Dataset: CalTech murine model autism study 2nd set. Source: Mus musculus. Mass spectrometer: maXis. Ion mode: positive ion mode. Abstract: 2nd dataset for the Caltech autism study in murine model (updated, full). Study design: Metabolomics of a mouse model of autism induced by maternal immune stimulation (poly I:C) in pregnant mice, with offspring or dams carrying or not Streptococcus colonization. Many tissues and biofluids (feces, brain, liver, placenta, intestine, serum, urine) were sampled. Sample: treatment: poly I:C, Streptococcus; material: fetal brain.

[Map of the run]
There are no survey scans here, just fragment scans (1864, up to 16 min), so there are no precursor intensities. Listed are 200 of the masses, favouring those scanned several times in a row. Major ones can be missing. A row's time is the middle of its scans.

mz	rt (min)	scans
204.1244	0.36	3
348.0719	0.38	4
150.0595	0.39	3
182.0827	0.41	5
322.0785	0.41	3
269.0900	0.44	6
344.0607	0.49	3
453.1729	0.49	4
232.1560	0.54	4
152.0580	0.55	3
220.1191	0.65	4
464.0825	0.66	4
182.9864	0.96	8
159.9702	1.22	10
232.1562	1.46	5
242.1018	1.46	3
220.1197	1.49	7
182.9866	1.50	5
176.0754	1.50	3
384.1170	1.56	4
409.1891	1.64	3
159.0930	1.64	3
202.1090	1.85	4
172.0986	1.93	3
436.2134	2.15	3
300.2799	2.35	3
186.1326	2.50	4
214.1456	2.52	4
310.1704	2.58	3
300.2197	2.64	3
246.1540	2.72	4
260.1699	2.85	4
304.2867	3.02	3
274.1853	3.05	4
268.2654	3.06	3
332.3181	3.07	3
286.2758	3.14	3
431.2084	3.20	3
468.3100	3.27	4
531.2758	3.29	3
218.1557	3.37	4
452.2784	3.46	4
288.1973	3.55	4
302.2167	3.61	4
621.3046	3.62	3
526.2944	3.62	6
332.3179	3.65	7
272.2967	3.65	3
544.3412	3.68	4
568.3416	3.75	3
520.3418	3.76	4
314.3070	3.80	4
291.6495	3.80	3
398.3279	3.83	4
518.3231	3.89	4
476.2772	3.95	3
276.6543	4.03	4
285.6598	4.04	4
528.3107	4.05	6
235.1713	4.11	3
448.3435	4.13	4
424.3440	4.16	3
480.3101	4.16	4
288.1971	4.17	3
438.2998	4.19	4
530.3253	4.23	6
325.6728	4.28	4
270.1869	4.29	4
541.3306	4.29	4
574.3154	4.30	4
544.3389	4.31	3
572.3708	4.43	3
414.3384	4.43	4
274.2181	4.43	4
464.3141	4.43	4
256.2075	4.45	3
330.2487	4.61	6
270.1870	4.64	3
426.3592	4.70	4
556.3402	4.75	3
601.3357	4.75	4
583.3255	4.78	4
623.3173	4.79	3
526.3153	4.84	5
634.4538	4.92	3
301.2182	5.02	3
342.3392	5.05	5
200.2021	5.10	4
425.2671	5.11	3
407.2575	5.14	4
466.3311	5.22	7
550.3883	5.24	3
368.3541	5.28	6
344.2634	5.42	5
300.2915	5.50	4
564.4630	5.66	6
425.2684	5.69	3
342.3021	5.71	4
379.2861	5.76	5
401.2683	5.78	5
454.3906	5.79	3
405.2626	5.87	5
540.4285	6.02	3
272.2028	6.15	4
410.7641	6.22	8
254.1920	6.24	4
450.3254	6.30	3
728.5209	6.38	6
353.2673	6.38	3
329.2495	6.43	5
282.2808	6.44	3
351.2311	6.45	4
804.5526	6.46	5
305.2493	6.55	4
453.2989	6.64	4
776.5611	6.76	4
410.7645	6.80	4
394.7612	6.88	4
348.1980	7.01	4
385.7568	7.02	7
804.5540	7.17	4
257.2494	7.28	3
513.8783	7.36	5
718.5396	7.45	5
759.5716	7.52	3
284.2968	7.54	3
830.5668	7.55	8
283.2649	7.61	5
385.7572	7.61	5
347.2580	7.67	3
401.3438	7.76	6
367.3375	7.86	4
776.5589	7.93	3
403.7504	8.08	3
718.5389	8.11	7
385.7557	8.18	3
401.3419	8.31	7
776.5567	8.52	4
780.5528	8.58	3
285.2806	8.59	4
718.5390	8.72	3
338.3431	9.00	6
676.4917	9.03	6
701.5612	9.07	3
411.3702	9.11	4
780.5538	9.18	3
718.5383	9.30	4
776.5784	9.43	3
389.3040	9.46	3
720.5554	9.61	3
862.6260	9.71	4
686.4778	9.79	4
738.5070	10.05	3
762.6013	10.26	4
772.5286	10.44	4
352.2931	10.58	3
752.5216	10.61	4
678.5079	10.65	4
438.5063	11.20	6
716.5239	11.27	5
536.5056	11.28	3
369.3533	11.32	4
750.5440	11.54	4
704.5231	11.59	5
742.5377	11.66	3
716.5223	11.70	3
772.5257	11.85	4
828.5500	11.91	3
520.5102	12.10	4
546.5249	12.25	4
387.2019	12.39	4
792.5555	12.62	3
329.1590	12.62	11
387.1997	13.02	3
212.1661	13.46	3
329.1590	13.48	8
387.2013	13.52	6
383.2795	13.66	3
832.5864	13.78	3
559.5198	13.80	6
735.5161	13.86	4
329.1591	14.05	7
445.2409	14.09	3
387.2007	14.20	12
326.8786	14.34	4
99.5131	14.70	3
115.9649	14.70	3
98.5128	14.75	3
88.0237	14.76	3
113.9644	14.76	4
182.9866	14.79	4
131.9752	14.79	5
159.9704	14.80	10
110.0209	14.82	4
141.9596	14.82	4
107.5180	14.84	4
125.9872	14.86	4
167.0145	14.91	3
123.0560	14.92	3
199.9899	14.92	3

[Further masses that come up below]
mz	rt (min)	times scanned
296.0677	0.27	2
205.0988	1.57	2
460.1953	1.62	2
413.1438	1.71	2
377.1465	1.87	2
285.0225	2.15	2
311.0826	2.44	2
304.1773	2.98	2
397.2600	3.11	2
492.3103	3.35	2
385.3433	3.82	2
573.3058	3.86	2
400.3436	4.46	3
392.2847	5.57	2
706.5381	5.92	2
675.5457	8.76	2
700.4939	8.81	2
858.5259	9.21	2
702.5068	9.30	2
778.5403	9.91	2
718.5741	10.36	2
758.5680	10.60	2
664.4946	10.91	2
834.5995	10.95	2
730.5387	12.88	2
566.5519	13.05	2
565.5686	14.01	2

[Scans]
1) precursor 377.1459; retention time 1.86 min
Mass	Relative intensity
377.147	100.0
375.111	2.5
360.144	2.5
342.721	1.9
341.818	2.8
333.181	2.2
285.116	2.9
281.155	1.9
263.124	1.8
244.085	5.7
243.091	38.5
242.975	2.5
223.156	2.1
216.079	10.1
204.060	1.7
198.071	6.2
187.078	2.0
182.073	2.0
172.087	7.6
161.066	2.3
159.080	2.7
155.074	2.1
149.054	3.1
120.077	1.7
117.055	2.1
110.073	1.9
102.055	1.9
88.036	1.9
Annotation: Tentatively Riboflavin, Cc1cc2nc3c(=O)[nH]c(=O)nc-3n(CC(O)C(O)C(O)CO)c2cc1C (C17H20N4O6, [M+H]+). Likely class: Pteridines and derivatives.
Chance of each structure for C17H20N4O6 [M+H]+: Riboflavin, Cc1cc2nc3c(=O)[nH]c(=O)nc-3n(CC(O)C(O)C(O)CO)c2cc1C 58%; Cc1ccc2c(nc3c(=O)[nH]c(=O)nc-3n2CC(O)C(O)C(O)CO)c1C 9%; something else 33%
Peak formulas, by exact mass: m/z 377.147 C17H21N4O6+ precursor; m/z 244.085 C10H14NO6+; m/z 216.079 C11H10N3O2+; m/z 187.078 C12H11O2+; m/z 182.073 C11H8N3+; m/z 172.087 C10H10N3+; m/z 120.077 C3H10N3O2+; m/z 117.055 C5H9O3+; m/z 102.055 C4H8NO2+

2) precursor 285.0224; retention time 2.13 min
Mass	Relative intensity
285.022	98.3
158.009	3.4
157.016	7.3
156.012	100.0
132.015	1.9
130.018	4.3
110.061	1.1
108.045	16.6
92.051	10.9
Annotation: Putatively Sulfachloropyridazine (C10H9ClN4O2S, [M+H]+): Nc1ccc(S(=O)(=O)Nc2ccc(Cl)nn2)cc1 Could also be Sulfaclozine (Nc1ccc(S(=O)(=O)Nc2cncc(Cl)n2)cc1). Belongs to Benzenoids > Benzene and substituted derivatives.
Peak formulas, by exact mass: m/z 285.022 C10H10ClN4O2S+ precursor; m/z 156.012 C6H6NO2S+; m/z 130.018 C4H5ClN3+; m/z 110.061 C6H8NO+; m/z 108.045 C6H6NO+; m/z 92.051 C6H6N+

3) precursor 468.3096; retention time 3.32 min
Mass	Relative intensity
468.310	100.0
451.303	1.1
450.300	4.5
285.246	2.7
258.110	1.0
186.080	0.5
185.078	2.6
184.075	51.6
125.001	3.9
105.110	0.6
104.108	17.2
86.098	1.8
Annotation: Lipid: LPC 14:0 (C22H46NO7P, [M+H]+).
Peak formulas, by exact mass: m/z 468.310 C22H47NO7P+ precursor; m/z 450.300 C22H45NO6P+ (H2O lost); m/z 285.246 C17H33O3+; m/z 184.075 C5H15NO4P+; m/z 125.001 C2H6O4P+; m/z 104.108 C5H14NO+

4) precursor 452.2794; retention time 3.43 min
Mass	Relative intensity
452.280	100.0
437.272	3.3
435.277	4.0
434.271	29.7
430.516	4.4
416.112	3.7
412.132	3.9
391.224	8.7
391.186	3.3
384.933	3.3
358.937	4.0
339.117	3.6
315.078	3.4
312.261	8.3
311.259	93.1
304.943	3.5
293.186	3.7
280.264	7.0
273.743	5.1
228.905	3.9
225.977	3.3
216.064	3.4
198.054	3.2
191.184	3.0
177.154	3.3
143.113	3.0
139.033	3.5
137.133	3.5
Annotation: [M+H]+ of LPE 16:1, C21H42NO7P (rule-based lipid annotation). Double-bond position and branching are not determined.
Peak formulas, by exact mass: m/z 452.280 C21H43NO7P+ precursor; m/z 434.271 C21H41NO6P+ (H2O lost); m/z 391.224 C19H36O6P+ (C2H7NO lost); m/z 311.259 C19H35O3+; m/z 280.264 C18H34NO+

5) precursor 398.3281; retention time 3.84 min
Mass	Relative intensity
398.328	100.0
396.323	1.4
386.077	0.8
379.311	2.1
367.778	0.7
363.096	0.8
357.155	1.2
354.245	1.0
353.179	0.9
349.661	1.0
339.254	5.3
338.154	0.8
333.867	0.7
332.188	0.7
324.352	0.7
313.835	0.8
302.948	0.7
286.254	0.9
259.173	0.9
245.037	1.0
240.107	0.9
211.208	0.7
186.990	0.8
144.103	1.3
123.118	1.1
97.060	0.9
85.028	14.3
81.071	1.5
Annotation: [M+H]+ of CAR 16:1, C23H43NO4 (rule-based lipid annotation).
Peak formulas, by exact mass: m/z 398.328 C23H44NO4+ precursor; m/z 339.254 C20H35O4+ (C3H9N lost); m/z 286.254 C20H32N+; m/z 211.208 C14H27O+; m/z 144.103 C7H14NO2+; m/z 123.118 C9H15+; m/z 85.028 C4H5O2+; m/z 81.071 C6H9+

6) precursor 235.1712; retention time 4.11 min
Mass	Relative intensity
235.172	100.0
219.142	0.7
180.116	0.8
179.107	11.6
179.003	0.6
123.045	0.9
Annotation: C15H22O2, seen as [M+H]+; assigned to 3,5-Ditert-butyl-4-hydroxybenzaldehyde, CC(C)(C)c1cc(C=O)cc(C(C)(C)C)c1O.
Chance of each structure for C15H22O2 [M+H]+: 3,5-Ditert-butyl-4-hydroxybenzaldehyde, CC(C)(C)c1cc(C=O)cc(C(C)(C)C)c1O 91%; 3,5-Di-tert-butylsalicylaldehyde, CC(C)(C)c1cc(C=O)c(O)c(C(C)(C)C)c1 5%; something else 4%
Peak formulas, by exact mass: m/z 235.172 C15H23O2+ precursor; m/z 179.107 C11H15O2+ (piece *c1cc(C=O)cc(C(C)(C)C)c1O); m/z 123.045 C7H7O2+

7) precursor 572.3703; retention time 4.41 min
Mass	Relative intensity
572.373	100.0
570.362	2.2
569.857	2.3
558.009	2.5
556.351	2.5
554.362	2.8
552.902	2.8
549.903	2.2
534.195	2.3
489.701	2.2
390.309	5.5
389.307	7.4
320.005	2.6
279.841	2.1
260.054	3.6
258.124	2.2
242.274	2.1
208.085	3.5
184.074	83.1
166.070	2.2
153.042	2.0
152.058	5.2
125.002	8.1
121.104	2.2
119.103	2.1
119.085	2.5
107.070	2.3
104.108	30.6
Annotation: Fragments are those of a lysophosphatidylcholine. Mass fits LPC 22:4, C30H54NO7P, as [M+H]+. The chain is known only by its carbons and double bonds.
Peak formulas, by exact mass: m/z 572.373 C30H55NO7P+ precursor; m/z 389.307 C25H41O3+; m/z 184.074 C5H15NO4P+; m/z 125.002 C2H6O4P+; m/z 104.108 C5H14NO+

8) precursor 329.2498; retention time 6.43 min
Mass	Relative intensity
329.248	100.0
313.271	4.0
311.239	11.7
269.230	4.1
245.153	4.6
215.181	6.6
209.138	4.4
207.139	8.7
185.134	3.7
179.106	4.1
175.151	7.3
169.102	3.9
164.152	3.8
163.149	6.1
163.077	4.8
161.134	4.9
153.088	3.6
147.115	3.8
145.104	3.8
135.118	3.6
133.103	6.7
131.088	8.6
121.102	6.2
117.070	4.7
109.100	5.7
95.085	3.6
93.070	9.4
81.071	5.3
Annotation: [M+H]+ of C22H32O2. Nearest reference: FA 22:6; the fit is partial. Belongs to fatty acid.
Peak formulas, by exact mass: m/z 329.248 C22H33O2+ precursor; m/z 311.239 C22H31O+ (H2O lost); m/z 269.230 C20H29+ (C2H4O2 lost); m/z 215.181 C16H23+; m/z 207.139 C13H19O2+; m/z 185.134 C14H17+; m/z 175.151 C13H19+; m/z 169.102 C13H13+; m/z 163.149 C12H19+; m/z 161.134 C12H17+; m/z 145.104 C11H13+; m/z 135.118 C10H15+; m/z 133.103 C10H13+; m/z 131.088 C10H11+; m/z 121.102 C9H13+; m/z 117.070 C9H9+; m/z 95.085 C7H11+; m/z 93.070 C7H9+; m/z 81.071 C6H9+

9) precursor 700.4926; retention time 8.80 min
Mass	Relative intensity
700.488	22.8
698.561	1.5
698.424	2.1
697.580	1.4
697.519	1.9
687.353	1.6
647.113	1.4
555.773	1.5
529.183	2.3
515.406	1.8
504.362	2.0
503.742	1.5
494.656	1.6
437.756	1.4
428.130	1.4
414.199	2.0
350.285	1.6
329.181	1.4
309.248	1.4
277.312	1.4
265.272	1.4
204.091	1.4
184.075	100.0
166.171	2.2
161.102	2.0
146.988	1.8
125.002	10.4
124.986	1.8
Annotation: Fragments are those of a phosphatidylcholine. Mass fits PC 30:3, C38H70NO8P, as [M+H]+.
Peak formulas, by exact mass: m/z 700.488 C38H71NO8P+ precursor; m/z 184.075 C5H15NO4P+; m/z 125.002 C2H6O4P+

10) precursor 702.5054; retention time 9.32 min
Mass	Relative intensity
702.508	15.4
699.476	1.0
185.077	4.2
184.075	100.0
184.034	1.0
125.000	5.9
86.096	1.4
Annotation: [M+H]+ of PC 30:2, C38H72NO8P (rule-based lipid annotation).
Peak formulas, by exact mass: m/z 702.508 C38H73NO8P+ precursor; m/z 125.000 C2H6O4P+

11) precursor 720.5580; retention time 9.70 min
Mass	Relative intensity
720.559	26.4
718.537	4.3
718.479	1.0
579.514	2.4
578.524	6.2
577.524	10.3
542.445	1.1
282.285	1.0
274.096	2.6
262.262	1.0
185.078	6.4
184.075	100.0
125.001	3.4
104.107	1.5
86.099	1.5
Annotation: Lipid: PC 31:0 (C39H78NO8P, [M+H]+).
Peak formulas, by exact mass: m/z 720.559 C39H79NO8P+ precursor; m/z 577.524 C37H69O4+; m/z 184.075 C5H15NO4P+

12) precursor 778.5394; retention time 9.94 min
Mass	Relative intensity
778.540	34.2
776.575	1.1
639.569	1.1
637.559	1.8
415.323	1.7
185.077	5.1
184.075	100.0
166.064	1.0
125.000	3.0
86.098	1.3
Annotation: Lipid: PC 36:6 (C44H76NO8P, [M+H]+).

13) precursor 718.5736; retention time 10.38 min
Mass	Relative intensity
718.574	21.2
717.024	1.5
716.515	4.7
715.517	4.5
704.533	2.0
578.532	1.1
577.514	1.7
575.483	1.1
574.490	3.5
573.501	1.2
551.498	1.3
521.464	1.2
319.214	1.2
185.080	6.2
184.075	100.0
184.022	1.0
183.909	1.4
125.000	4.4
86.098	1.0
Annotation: [M+H]+ of PC O-32:1, C40H80NO7P (rule-based lipid annotation). Only the total of carbons and double bonds is known.
Peak formulas, by exact mass: m/z 718.574 C40H81NO7P+ precursor; m/z 184.075 C5H15NO4P+; m/z 125.000 C2H6O4P+

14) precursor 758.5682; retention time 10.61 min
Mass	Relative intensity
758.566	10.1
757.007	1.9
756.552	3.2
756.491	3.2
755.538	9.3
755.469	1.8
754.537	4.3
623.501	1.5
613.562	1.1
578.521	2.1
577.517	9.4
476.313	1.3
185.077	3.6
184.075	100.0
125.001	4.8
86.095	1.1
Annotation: Lipid: PC 34:2 (C42H80NO8P, [M+H]+). Sum composition; the individual chains are not resolved.
Peak formulas, by exact mass: m/z 758.566 C42H81NO8P+ precursor; m/z 184.075 C5H15NO4P+; m/z 125.001 C2H6O4P+

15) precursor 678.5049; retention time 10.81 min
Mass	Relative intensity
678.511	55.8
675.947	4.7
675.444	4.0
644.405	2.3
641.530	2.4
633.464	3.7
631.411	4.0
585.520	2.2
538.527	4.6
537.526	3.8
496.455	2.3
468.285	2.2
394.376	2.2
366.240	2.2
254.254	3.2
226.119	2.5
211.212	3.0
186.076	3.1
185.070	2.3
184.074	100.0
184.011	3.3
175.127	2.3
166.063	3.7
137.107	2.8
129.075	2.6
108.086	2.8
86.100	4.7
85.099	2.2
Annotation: Level 3: PC 28:0 | C36H72NO8P | [M+H]+. Only the total of carbons and double bonds is known.
Peak formulas, by exact mass: m/z 678.511 C36H73NO8P+ precursor; m/z 538.527 C34H68NO3+; m/z 184.074 C5H15NO4P+

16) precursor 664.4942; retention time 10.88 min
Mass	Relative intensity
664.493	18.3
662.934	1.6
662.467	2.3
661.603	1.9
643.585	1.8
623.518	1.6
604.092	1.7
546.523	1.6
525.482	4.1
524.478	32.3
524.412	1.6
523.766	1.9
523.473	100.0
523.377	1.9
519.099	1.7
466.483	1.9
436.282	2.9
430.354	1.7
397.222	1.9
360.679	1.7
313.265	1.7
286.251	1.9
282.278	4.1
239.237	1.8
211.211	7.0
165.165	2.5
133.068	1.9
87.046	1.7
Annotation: Level 3: PE 30:0 | C35H70NO8P | [M+H]+.
Peak formulas, by exact mass: m/z 664.493 C35H71NO8P+ precursor; m/z 523.473 C33H63O4+; m/z 282.278 C18H36NO+

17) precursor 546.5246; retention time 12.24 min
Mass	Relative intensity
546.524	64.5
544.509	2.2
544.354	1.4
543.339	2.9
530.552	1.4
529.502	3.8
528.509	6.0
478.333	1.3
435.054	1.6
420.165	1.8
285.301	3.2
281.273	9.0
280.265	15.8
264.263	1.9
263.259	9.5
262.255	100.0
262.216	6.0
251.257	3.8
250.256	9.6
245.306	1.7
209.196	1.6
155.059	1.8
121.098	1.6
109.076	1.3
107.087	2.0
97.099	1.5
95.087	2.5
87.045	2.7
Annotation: Tentatively the lipid Cer 36:2;O2 (C36H69NO3, [M+H-H2O]+).
Peak formulas, by exact mass: m/z 546.524 C36H68NO2+ precursor; m/z 280.265 C18H34NO+; m/z 262.255 C18H32N+; m/z 262.216 C17H28NO+; m/z 250.256 C17H32N+

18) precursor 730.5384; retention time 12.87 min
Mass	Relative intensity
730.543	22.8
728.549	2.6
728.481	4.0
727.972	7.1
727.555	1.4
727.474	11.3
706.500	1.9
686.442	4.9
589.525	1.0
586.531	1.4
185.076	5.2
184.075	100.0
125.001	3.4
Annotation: Level 3: PC 32:2 | C40H76NO8P | [M+H]+. Only the total of carbons and double bonds is known.
Peak formulas, by exact mass: m/z 730.543 C40H77NO8P+ precursor; m/z 184.075 C5H15NO4P+

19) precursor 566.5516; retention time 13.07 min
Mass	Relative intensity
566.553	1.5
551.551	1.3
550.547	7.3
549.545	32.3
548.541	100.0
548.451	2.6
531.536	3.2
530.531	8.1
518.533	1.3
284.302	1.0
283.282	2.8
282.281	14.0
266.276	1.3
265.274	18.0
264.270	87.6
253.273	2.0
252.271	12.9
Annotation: Level 3: Cer 18:1;O2/18:0 | C36H71NO3 | [M+H]+. Double-bond positions are not determined.
Peak formulas, by exact mass: m/z 566.553 C36H72NO3+ precursor; m/z 548.541 C36H70NO2+ (H2O lost); m/z 530.531 C36H68NO+ (2 H2O lost); m/z 282.281 C18H36NO+; m/z 264.270 C18H34N+; m/z 252.271 C17H34N+

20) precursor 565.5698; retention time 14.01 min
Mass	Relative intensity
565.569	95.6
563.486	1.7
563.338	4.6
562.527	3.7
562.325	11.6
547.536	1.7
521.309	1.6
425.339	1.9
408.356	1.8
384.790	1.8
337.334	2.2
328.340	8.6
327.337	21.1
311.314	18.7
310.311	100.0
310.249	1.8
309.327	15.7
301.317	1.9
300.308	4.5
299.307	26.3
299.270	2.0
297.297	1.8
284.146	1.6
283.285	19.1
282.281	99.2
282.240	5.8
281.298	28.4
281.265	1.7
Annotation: Tentatively N-[2-(hexadecanoylamino)ethyl]octadecanamide, CCCCCCCCCCCCCCCCCC(=O)NCCNC(=O)CCCCCCCCCCCCCCC or a related isomer (C36H72N2O2, [M+H]+).
Chance of each structure for C36H72N2O2 [M+H]+: N-[2-(hexadecanoylamino)ethyl]octadecanamide, CCCCCCCCCCCCCCCCCC(=O)NCCNC(=O)CCCCCCCCCCCCCCC 42%; something else 58%
Peak formulas, by exact mass: m/z 565.569 C36H73N2O2+ precursor; m/z 327.337 C20H43N2O+; m/z 310.311 C20H40NO+; m/z 309.327 C20H41N2+; m/z 299.307 C18H39N2O+; m/z 282.281 C18H36NO+; m/z 281.298 C18H37N2+

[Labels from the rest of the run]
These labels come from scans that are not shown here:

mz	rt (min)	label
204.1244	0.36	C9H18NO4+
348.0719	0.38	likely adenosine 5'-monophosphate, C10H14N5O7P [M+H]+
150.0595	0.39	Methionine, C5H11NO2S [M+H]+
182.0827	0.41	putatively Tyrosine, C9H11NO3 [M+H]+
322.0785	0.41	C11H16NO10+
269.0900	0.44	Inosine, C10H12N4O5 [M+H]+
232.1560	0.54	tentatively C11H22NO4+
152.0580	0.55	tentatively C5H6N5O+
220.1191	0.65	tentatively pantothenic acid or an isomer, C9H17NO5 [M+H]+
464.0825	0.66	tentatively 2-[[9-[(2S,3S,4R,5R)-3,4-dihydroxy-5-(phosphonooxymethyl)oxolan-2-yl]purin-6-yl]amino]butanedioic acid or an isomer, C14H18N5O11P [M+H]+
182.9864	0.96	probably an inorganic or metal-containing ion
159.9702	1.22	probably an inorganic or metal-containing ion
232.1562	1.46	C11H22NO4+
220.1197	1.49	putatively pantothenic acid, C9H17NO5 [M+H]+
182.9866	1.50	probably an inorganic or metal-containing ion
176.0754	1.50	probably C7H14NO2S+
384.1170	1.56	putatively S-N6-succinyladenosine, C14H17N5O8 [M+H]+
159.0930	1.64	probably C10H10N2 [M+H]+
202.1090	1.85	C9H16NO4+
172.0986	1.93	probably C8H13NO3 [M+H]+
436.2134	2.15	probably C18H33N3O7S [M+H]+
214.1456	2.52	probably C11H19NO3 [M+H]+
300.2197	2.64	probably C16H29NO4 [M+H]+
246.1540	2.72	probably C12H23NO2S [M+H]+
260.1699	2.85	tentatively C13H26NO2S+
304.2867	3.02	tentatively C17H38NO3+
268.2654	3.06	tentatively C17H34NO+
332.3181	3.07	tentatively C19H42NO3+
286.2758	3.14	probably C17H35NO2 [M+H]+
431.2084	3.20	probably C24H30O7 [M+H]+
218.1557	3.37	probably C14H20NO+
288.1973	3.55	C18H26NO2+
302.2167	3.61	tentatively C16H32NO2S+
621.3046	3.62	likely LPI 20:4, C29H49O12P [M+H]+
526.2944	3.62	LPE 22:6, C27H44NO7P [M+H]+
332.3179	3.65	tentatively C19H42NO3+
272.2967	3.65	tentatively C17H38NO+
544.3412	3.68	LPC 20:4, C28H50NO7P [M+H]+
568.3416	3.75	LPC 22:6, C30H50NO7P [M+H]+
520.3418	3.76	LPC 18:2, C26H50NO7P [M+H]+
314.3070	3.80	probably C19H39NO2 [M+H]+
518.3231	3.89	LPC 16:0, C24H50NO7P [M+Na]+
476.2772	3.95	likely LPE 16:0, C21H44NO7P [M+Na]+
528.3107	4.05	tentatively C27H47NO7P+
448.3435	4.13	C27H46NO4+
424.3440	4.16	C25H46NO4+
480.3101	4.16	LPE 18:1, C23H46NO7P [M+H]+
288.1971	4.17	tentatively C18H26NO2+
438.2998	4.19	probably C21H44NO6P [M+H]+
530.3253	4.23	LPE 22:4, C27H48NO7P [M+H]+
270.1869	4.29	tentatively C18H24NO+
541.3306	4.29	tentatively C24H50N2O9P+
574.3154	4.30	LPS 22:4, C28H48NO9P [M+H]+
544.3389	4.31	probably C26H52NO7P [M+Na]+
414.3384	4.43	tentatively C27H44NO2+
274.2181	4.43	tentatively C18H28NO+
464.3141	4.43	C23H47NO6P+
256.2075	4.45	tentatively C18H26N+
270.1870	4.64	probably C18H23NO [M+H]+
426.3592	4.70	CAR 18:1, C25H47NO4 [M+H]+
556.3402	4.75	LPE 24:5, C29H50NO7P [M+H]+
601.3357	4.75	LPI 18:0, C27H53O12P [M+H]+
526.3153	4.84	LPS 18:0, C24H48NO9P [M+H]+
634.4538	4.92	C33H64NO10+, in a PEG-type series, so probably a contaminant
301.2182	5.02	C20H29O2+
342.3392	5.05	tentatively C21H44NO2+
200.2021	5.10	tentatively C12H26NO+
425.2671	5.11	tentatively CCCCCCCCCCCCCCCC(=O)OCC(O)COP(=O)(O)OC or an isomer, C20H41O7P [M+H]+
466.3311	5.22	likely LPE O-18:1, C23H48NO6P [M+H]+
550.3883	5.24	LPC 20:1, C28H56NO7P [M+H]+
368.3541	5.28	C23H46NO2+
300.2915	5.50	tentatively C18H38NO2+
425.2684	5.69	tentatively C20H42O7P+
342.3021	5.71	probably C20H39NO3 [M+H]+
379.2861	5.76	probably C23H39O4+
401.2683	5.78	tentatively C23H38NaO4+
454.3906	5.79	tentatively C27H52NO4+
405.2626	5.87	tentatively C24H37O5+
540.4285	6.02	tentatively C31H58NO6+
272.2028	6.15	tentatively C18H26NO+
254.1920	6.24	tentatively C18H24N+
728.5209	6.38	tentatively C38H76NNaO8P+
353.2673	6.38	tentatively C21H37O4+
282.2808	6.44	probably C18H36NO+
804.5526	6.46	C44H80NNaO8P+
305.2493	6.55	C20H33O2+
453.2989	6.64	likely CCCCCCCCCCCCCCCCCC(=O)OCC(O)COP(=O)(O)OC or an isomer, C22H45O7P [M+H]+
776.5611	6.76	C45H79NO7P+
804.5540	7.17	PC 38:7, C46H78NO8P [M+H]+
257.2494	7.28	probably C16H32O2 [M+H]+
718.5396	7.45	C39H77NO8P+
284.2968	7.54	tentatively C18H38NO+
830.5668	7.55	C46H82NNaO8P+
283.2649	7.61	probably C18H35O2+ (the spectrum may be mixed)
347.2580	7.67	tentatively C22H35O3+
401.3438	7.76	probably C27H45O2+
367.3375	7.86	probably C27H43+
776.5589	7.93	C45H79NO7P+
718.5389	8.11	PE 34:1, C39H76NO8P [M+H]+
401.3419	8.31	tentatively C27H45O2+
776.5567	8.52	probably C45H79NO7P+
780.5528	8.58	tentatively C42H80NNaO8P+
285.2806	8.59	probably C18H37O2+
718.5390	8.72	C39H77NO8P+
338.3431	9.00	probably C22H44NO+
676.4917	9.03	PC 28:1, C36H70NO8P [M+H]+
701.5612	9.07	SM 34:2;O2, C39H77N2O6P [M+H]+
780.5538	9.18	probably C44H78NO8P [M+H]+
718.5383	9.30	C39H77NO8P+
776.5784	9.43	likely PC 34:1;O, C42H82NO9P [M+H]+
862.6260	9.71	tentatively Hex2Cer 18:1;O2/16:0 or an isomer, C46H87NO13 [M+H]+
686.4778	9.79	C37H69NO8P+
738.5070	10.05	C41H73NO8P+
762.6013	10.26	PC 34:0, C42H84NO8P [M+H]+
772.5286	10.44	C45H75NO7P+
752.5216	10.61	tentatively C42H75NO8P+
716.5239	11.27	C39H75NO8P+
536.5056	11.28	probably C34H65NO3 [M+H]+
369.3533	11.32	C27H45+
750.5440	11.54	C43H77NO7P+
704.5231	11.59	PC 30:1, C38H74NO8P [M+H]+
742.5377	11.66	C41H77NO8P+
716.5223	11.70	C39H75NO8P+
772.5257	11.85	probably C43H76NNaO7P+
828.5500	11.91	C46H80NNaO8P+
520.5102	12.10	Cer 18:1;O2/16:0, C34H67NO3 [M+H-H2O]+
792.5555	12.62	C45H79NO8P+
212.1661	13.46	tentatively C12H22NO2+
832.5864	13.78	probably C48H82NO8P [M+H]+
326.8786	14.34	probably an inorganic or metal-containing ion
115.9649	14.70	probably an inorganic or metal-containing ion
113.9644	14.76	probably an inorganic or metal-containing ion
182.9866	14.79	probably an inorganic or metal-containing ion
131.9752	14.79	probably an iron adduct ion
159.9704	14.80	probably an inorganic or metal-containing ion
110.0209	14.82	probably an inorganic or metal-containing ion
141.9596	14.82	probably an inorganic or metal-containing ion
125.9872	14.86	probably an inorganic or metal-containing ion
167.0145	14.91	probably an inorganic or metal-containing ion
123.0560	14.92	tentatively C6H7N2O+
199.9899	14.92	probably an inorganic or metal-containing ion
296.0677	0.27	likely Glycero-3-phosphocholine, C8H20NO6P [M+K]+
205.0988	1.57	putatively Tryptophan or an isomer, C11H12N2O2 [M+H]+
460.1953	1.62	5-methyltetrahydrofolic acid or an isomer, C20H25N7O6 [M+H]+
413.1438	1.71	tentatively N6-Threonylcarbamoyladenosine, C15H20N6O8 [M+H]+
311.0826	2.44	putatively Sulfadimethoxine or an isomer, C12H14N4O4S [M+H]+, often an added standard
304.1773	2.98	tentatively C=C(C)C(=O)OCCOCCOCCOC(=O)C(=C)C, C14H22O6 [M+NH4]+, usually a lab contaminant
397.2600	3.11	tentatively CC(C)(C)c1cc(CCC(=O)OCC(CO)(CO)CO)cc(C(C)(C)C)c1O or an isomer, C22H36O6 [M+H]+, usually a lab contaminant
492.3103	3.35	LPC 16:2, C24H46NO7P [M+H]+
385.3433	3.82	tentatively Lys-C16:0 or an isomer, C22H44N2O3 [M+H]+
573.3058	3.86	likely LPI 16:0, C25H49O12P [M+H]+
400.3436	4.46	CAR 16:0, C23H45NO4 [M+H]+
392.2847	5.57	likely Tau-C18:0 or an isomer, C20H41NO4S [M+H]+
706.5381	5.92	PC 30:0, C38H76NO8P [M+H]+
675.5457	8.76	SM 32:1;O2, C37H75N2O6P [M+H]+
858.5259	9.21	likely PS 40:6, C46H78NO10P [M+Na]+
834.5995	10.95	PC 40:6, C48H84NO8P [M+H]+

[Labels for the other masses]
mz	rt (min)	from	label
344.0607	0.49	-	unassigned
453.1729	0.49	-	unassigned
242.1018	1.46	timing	probably [M+Na]+ of the molecule that gives 220.1197 (putatively pantothenic acid)
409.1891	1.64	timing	probably [2M+H]+ of the molecule that gives 205.0988 (putatively Tryptophan or an isomer)
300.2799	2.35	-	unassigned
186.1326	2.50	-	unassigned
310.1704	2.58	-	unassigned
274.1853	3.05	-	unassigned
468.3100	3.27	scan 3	LPC 14:0, C22H46NO7P [M+H]+
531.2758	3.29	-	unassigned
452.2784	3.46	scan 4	LPE 16:1, C21H42NO7P [M+H]+
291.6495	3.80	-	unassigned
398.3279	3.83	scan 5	CAR 16:1, C23H43NO4 [M+H]+
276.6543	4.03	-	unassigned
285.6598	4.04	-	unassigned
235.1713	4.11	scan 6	3,5-Ditert-butyl-4-hydroxybenzaldehyde, C15H22O2 [M+H]+, usually a lab contaminant
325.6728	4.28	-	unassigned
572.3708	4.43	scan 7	LPC 22:4, C30H54NO7P [M+H]+
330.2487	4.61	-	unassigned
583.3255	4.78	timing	probably [M+H-H2O]+ of the molecule that gives 601.3357 (LPI 18:0)
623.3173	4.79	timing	probably [M+Na]+ of the molecule that gives 601.3357 (LPI 18:0)
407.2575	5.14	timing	probably [M+H-H2O]+ of the molecule that gives 425.2671 (tentatively CCCCCCCCCCCCCCCC(=O)OCC(O)COP(=O)(O)OC or an isomer)
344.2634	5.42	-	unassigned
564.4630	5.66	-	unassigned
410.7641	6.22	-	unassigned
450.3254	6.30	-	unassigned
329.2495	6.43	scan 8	tentatively FA 22:6 or an isomer, C22H32O2 [M+H]+
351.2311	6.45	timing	probably [M+Na]+ of the molecule that gives 329.2495 (tentatively FA 22:6 or an isomer)
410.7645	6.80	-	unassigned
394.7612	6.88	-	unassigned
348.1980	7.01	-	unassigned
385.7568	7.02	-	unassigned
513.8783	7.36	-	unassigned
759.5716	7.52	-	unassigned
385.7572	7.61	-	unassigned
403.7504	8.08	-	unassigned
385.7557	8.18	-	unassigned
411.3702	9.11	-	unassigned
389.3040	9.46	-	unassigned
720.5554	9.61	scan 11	PC 31:0, C39H78NO8P [M+H]+
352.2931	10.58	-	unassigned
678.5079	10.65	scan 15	PC 28:0, C36H72NO8P [M+H]+
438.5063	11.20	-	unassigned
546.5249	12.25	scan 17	tentatively Cer 36:2;O2, C36H69NO3 [M+H-H2O]+
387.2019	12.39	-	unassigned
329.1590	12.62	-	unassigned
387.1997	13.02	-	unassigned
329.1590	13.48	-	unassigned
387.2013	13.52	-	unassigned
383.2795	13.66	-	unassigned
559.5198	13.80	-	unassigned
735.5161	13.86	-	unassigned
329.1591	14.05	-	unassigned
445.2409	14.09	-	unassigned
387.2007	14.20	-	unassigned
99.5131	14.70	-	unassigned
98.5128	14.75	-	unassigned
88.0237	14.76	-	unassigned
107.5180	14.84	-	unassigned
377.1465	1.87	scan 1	tentatively Riboflavin, C17H20N4O6 [M+H]+
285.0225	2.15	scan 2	putatively Sulfachloropyridazine or an isomer, C10H9ClN4O2S [M+H]+, often an added standard
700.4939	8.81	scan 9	PC 30:3, C38H70NO8P [M+H]+
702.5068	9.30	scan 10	PC 30:2, C38H72NO8P [M+H]+
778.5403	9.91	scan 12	PC 36:6, C44H76NO8P [M+H]+
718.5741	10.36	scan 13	PC O-32:1, C40H80NO7P [M+H]+
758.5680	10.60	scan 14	PC 34:2, C42H80NO8P [M+H]+
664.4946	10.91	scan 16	PE 30:0, C35H70NO8P [M+H]+
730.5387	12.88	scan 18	PC 32:2, C40H76NO8P [M+H]+
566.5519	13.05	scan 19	Cer 18:1;O2/18:0, C36H71NO3 [M+H]+
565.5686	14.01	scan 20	tentatively N-[2-(hexadecanoylamino)ethyl]octadecanamide or an isomer, C36H72N2O2 [M+H]+, usually a lab contaminant

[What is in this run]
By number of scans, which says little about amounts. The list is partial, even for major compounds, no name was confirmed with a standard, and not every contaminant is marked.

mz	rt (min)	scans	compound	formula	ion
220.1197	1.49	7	putatively pantothenic acid	C9H17NO5	[M+H]+
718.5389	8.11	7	PE 34:1	C39H76NO8P	[M+H]+
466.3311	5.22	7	likely LPE O-18:1	C23H48NO6P	[M+H]+
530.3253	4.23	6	LPE 22:4	C27H48NO7P	[M+H]+
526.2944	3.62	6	LPE 22:6	C27H44NO7P	[M+H]+
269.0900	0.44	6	Inosine	C10H12N4O5	[M+H]+
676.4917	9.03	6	PC 28:1	C36H70NO8P	[M+H]+
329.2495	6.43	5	tentatively FA 22:6 or an isomer	C22H32O2	[M+H]+
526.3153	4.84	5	LPS 18:0	C24H48NO9P	[M+H]+
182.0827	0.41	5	putatively Tyrosine	C9H11NO3	[M+H]+
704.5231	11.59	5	PC 30:1	C38H74NO8P	[M+H]+
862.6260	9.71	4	tentatively Hex2Cer 18:1;O2/16:0 or an isomer	C46H87NO13	[M+H]+
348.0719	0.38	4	likely adenosine 5'-monophosphate	C10H14N5O7P	[M+H]+
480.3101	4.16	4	LPE 18:1	C23H46NO7P	[M+H]+
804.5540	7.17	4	PC 38:7	C46H78NO8P	[M+H]+
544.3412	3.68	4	LPC 20:4	C28H50NO7P	[M+H]+
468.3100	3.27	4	LPC 14:0	C22H46NO7P	[M+H]+
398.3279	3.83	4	CAR 16:1	C23H43NO4	[M+H]+
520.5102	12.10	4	Cer 18:1;O2/16:0	C34H67NO3	[M+H-H2O]+
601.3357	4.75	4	LPI 18:0	C27H53O12P	[M+H]+
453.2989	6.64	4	likely CCCCCCCCCCCCCCCCCC(=O)OCC(O)COP(=O)(O)OC or an isomer	C22H45O7P	[M+H]+
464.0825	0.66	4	tentatively 2-[[9-[(2S,3S,4R,5R)-3,4-dihydroxy-5-(phosphonooxymethyl)oxolan-2-yl]purin-6-yl]amino]butanedioic acid or an isomer	C14H18N5O11P	[M+H]+
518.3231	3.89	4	LPC 16:0	C24H50NO7P	[M+Na]+
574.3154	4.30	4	LPS 22:4	C28H48NO9P	[M+H]+
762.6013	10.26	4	PC 34:0	C42H84NO8P	[M+H]+
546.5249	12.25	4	tentatively Cer 36:2;O2	C36H69NO3	[M+H-H2O]+
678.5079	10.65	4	PC 28:0	C36H72NO8P	[M+H]+
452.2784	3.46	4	LPE 16:1	C21H42NO7P	[M+H]+
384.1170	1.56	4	putatively S-N6-succinyladenosine	C14H17N5O8	[M+H]+
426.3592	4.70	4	CAR 18:1	C25H47NO4	[M+H]+
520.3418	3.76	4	LPC 18:2	C26H50NO7P	[M+H]+
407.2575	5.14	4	tentatively CCCCCCCCCCCCCCCC(=O)OCC(O)COP(=O)(O)OC or an isomer	C20H41O7P	probably [M+H-H2O]+
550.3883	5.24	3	LPC 20:1	C28H56NO7P	[M+H]+
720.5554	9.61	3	PC 31:0	C39H78NO8P	[M+H]+
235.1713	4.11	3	3,5-Ditert-butyl-4-hydroxybenzaldehyde, usually a lab contaminant	C15H22O2	[M+H]+
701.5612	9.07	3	SM 34:2;O2	C39H77N2O6P	[M+H]+
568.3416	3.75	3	LPC 22:6	C30H50NO7P	[M+H]+
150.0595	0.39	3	Methionine	C5H11NO2S	[M+H]+
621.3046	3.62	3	likely LPI 20:4	C29H49O12P	[M+H]+
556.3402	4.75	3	LPE 24:5	C29H50NO7P	[M+H]+
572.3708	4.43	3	LPC 22:4	C30H54NO7P	[M+H]+
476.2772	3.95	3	likely LPE 16:0	C21H44NO7P	[M+Na]+
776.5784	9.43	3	likely PC 34:1;O	C42H82NO9P	[M+H]+
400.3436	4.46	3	CAR 16:0	C23H45NO4	[M+H]+
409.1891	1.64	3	putatively Tryptophan or an isomer	C11H12N2O2	probably [2M+H]+
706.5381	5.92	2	PC 30:0	C38H76NO8P	[M+H]+
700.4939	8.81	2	PC 30:3	C38H70NO8P	[M+H]+
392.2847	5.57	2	likely Tau-C18:0 or an isomer	C20H41NO4S	[M+H]+
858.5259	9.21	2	likely PS 40:6	C46H78NO10P	[M+Na]+
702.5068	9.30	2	PC 30:2	C38H72NO8P	[M+H]+
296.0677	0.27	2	likely Glycero-3-phosphocholine	C8H20NO6P	[M+K]+
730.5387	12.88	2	PC 32:2	C40H76NO8P	[M+H]+
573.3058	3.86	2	likely LPI 16:0	C25H49O12P	[M+H]+
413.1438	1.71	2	tentatively N6-Threonylcarbamoyladenosine	C15H20N6O8	[M+H]+
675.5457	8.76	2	SM 32:1;O2	C37H75N2O6P	[M+H]+
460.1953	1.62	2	5-methyltetrahydrofolic acid or an isomer	C20H25N7O6	[M+H]+
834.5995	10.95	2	PC 40:6	C48H84NO8P	[M+H]+
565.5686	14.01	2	tentatively N-[2-(hexadecanoylamino)ethyl]octadecanamide or an isomer, usually a lab contaminant	C36H72N2O2	[M+H]+
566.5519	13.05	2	Cer 18:1;O2/18:0	C36H71NO3	[M+H]+
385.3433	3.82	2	tentatively Lys-C16:0 or an isomer	C22H44N2O3	[M+H]+
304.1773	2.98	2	tentatively C=C(C)C(=O)OCCOCCOCCOC(=O)C(=C)C, usually a lab contaminant	C14H22O6	[M+NH4]+
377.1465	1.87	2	tentatively Riboflavin	C17H20N4O6	[M+H]+
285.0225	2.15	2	putatively Sulfachloropyridazine or an isomer, often an added standard	C10H9ClN4O2S	[M+H]+
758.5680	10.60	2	PC 34:2	C42H80NO8P	[M+H]+
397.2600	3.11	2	tentatively CC(C)(C)c1cc(CCC(=O)OCC(CO)(CO)CO)cc(C(C)(C)C)c1O or an isomer, usually a lab contaminant	C22H36O6	[M+H]+
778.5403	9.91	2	PC 36:6	C44H76NO8P	[M+H]+
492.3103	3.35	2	LPC 16:2	C24H46NO7P	[M+H]+
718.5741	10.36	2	PC O-32:1	C40H80NO7P	[M+H]+
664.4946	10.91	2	PE 30:0	C35H70NO8P	[M+H]+
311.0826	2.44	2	putatively Sulfadimethoxine or an isomer, often an added standard	C12H14N4O4S	[M+H]+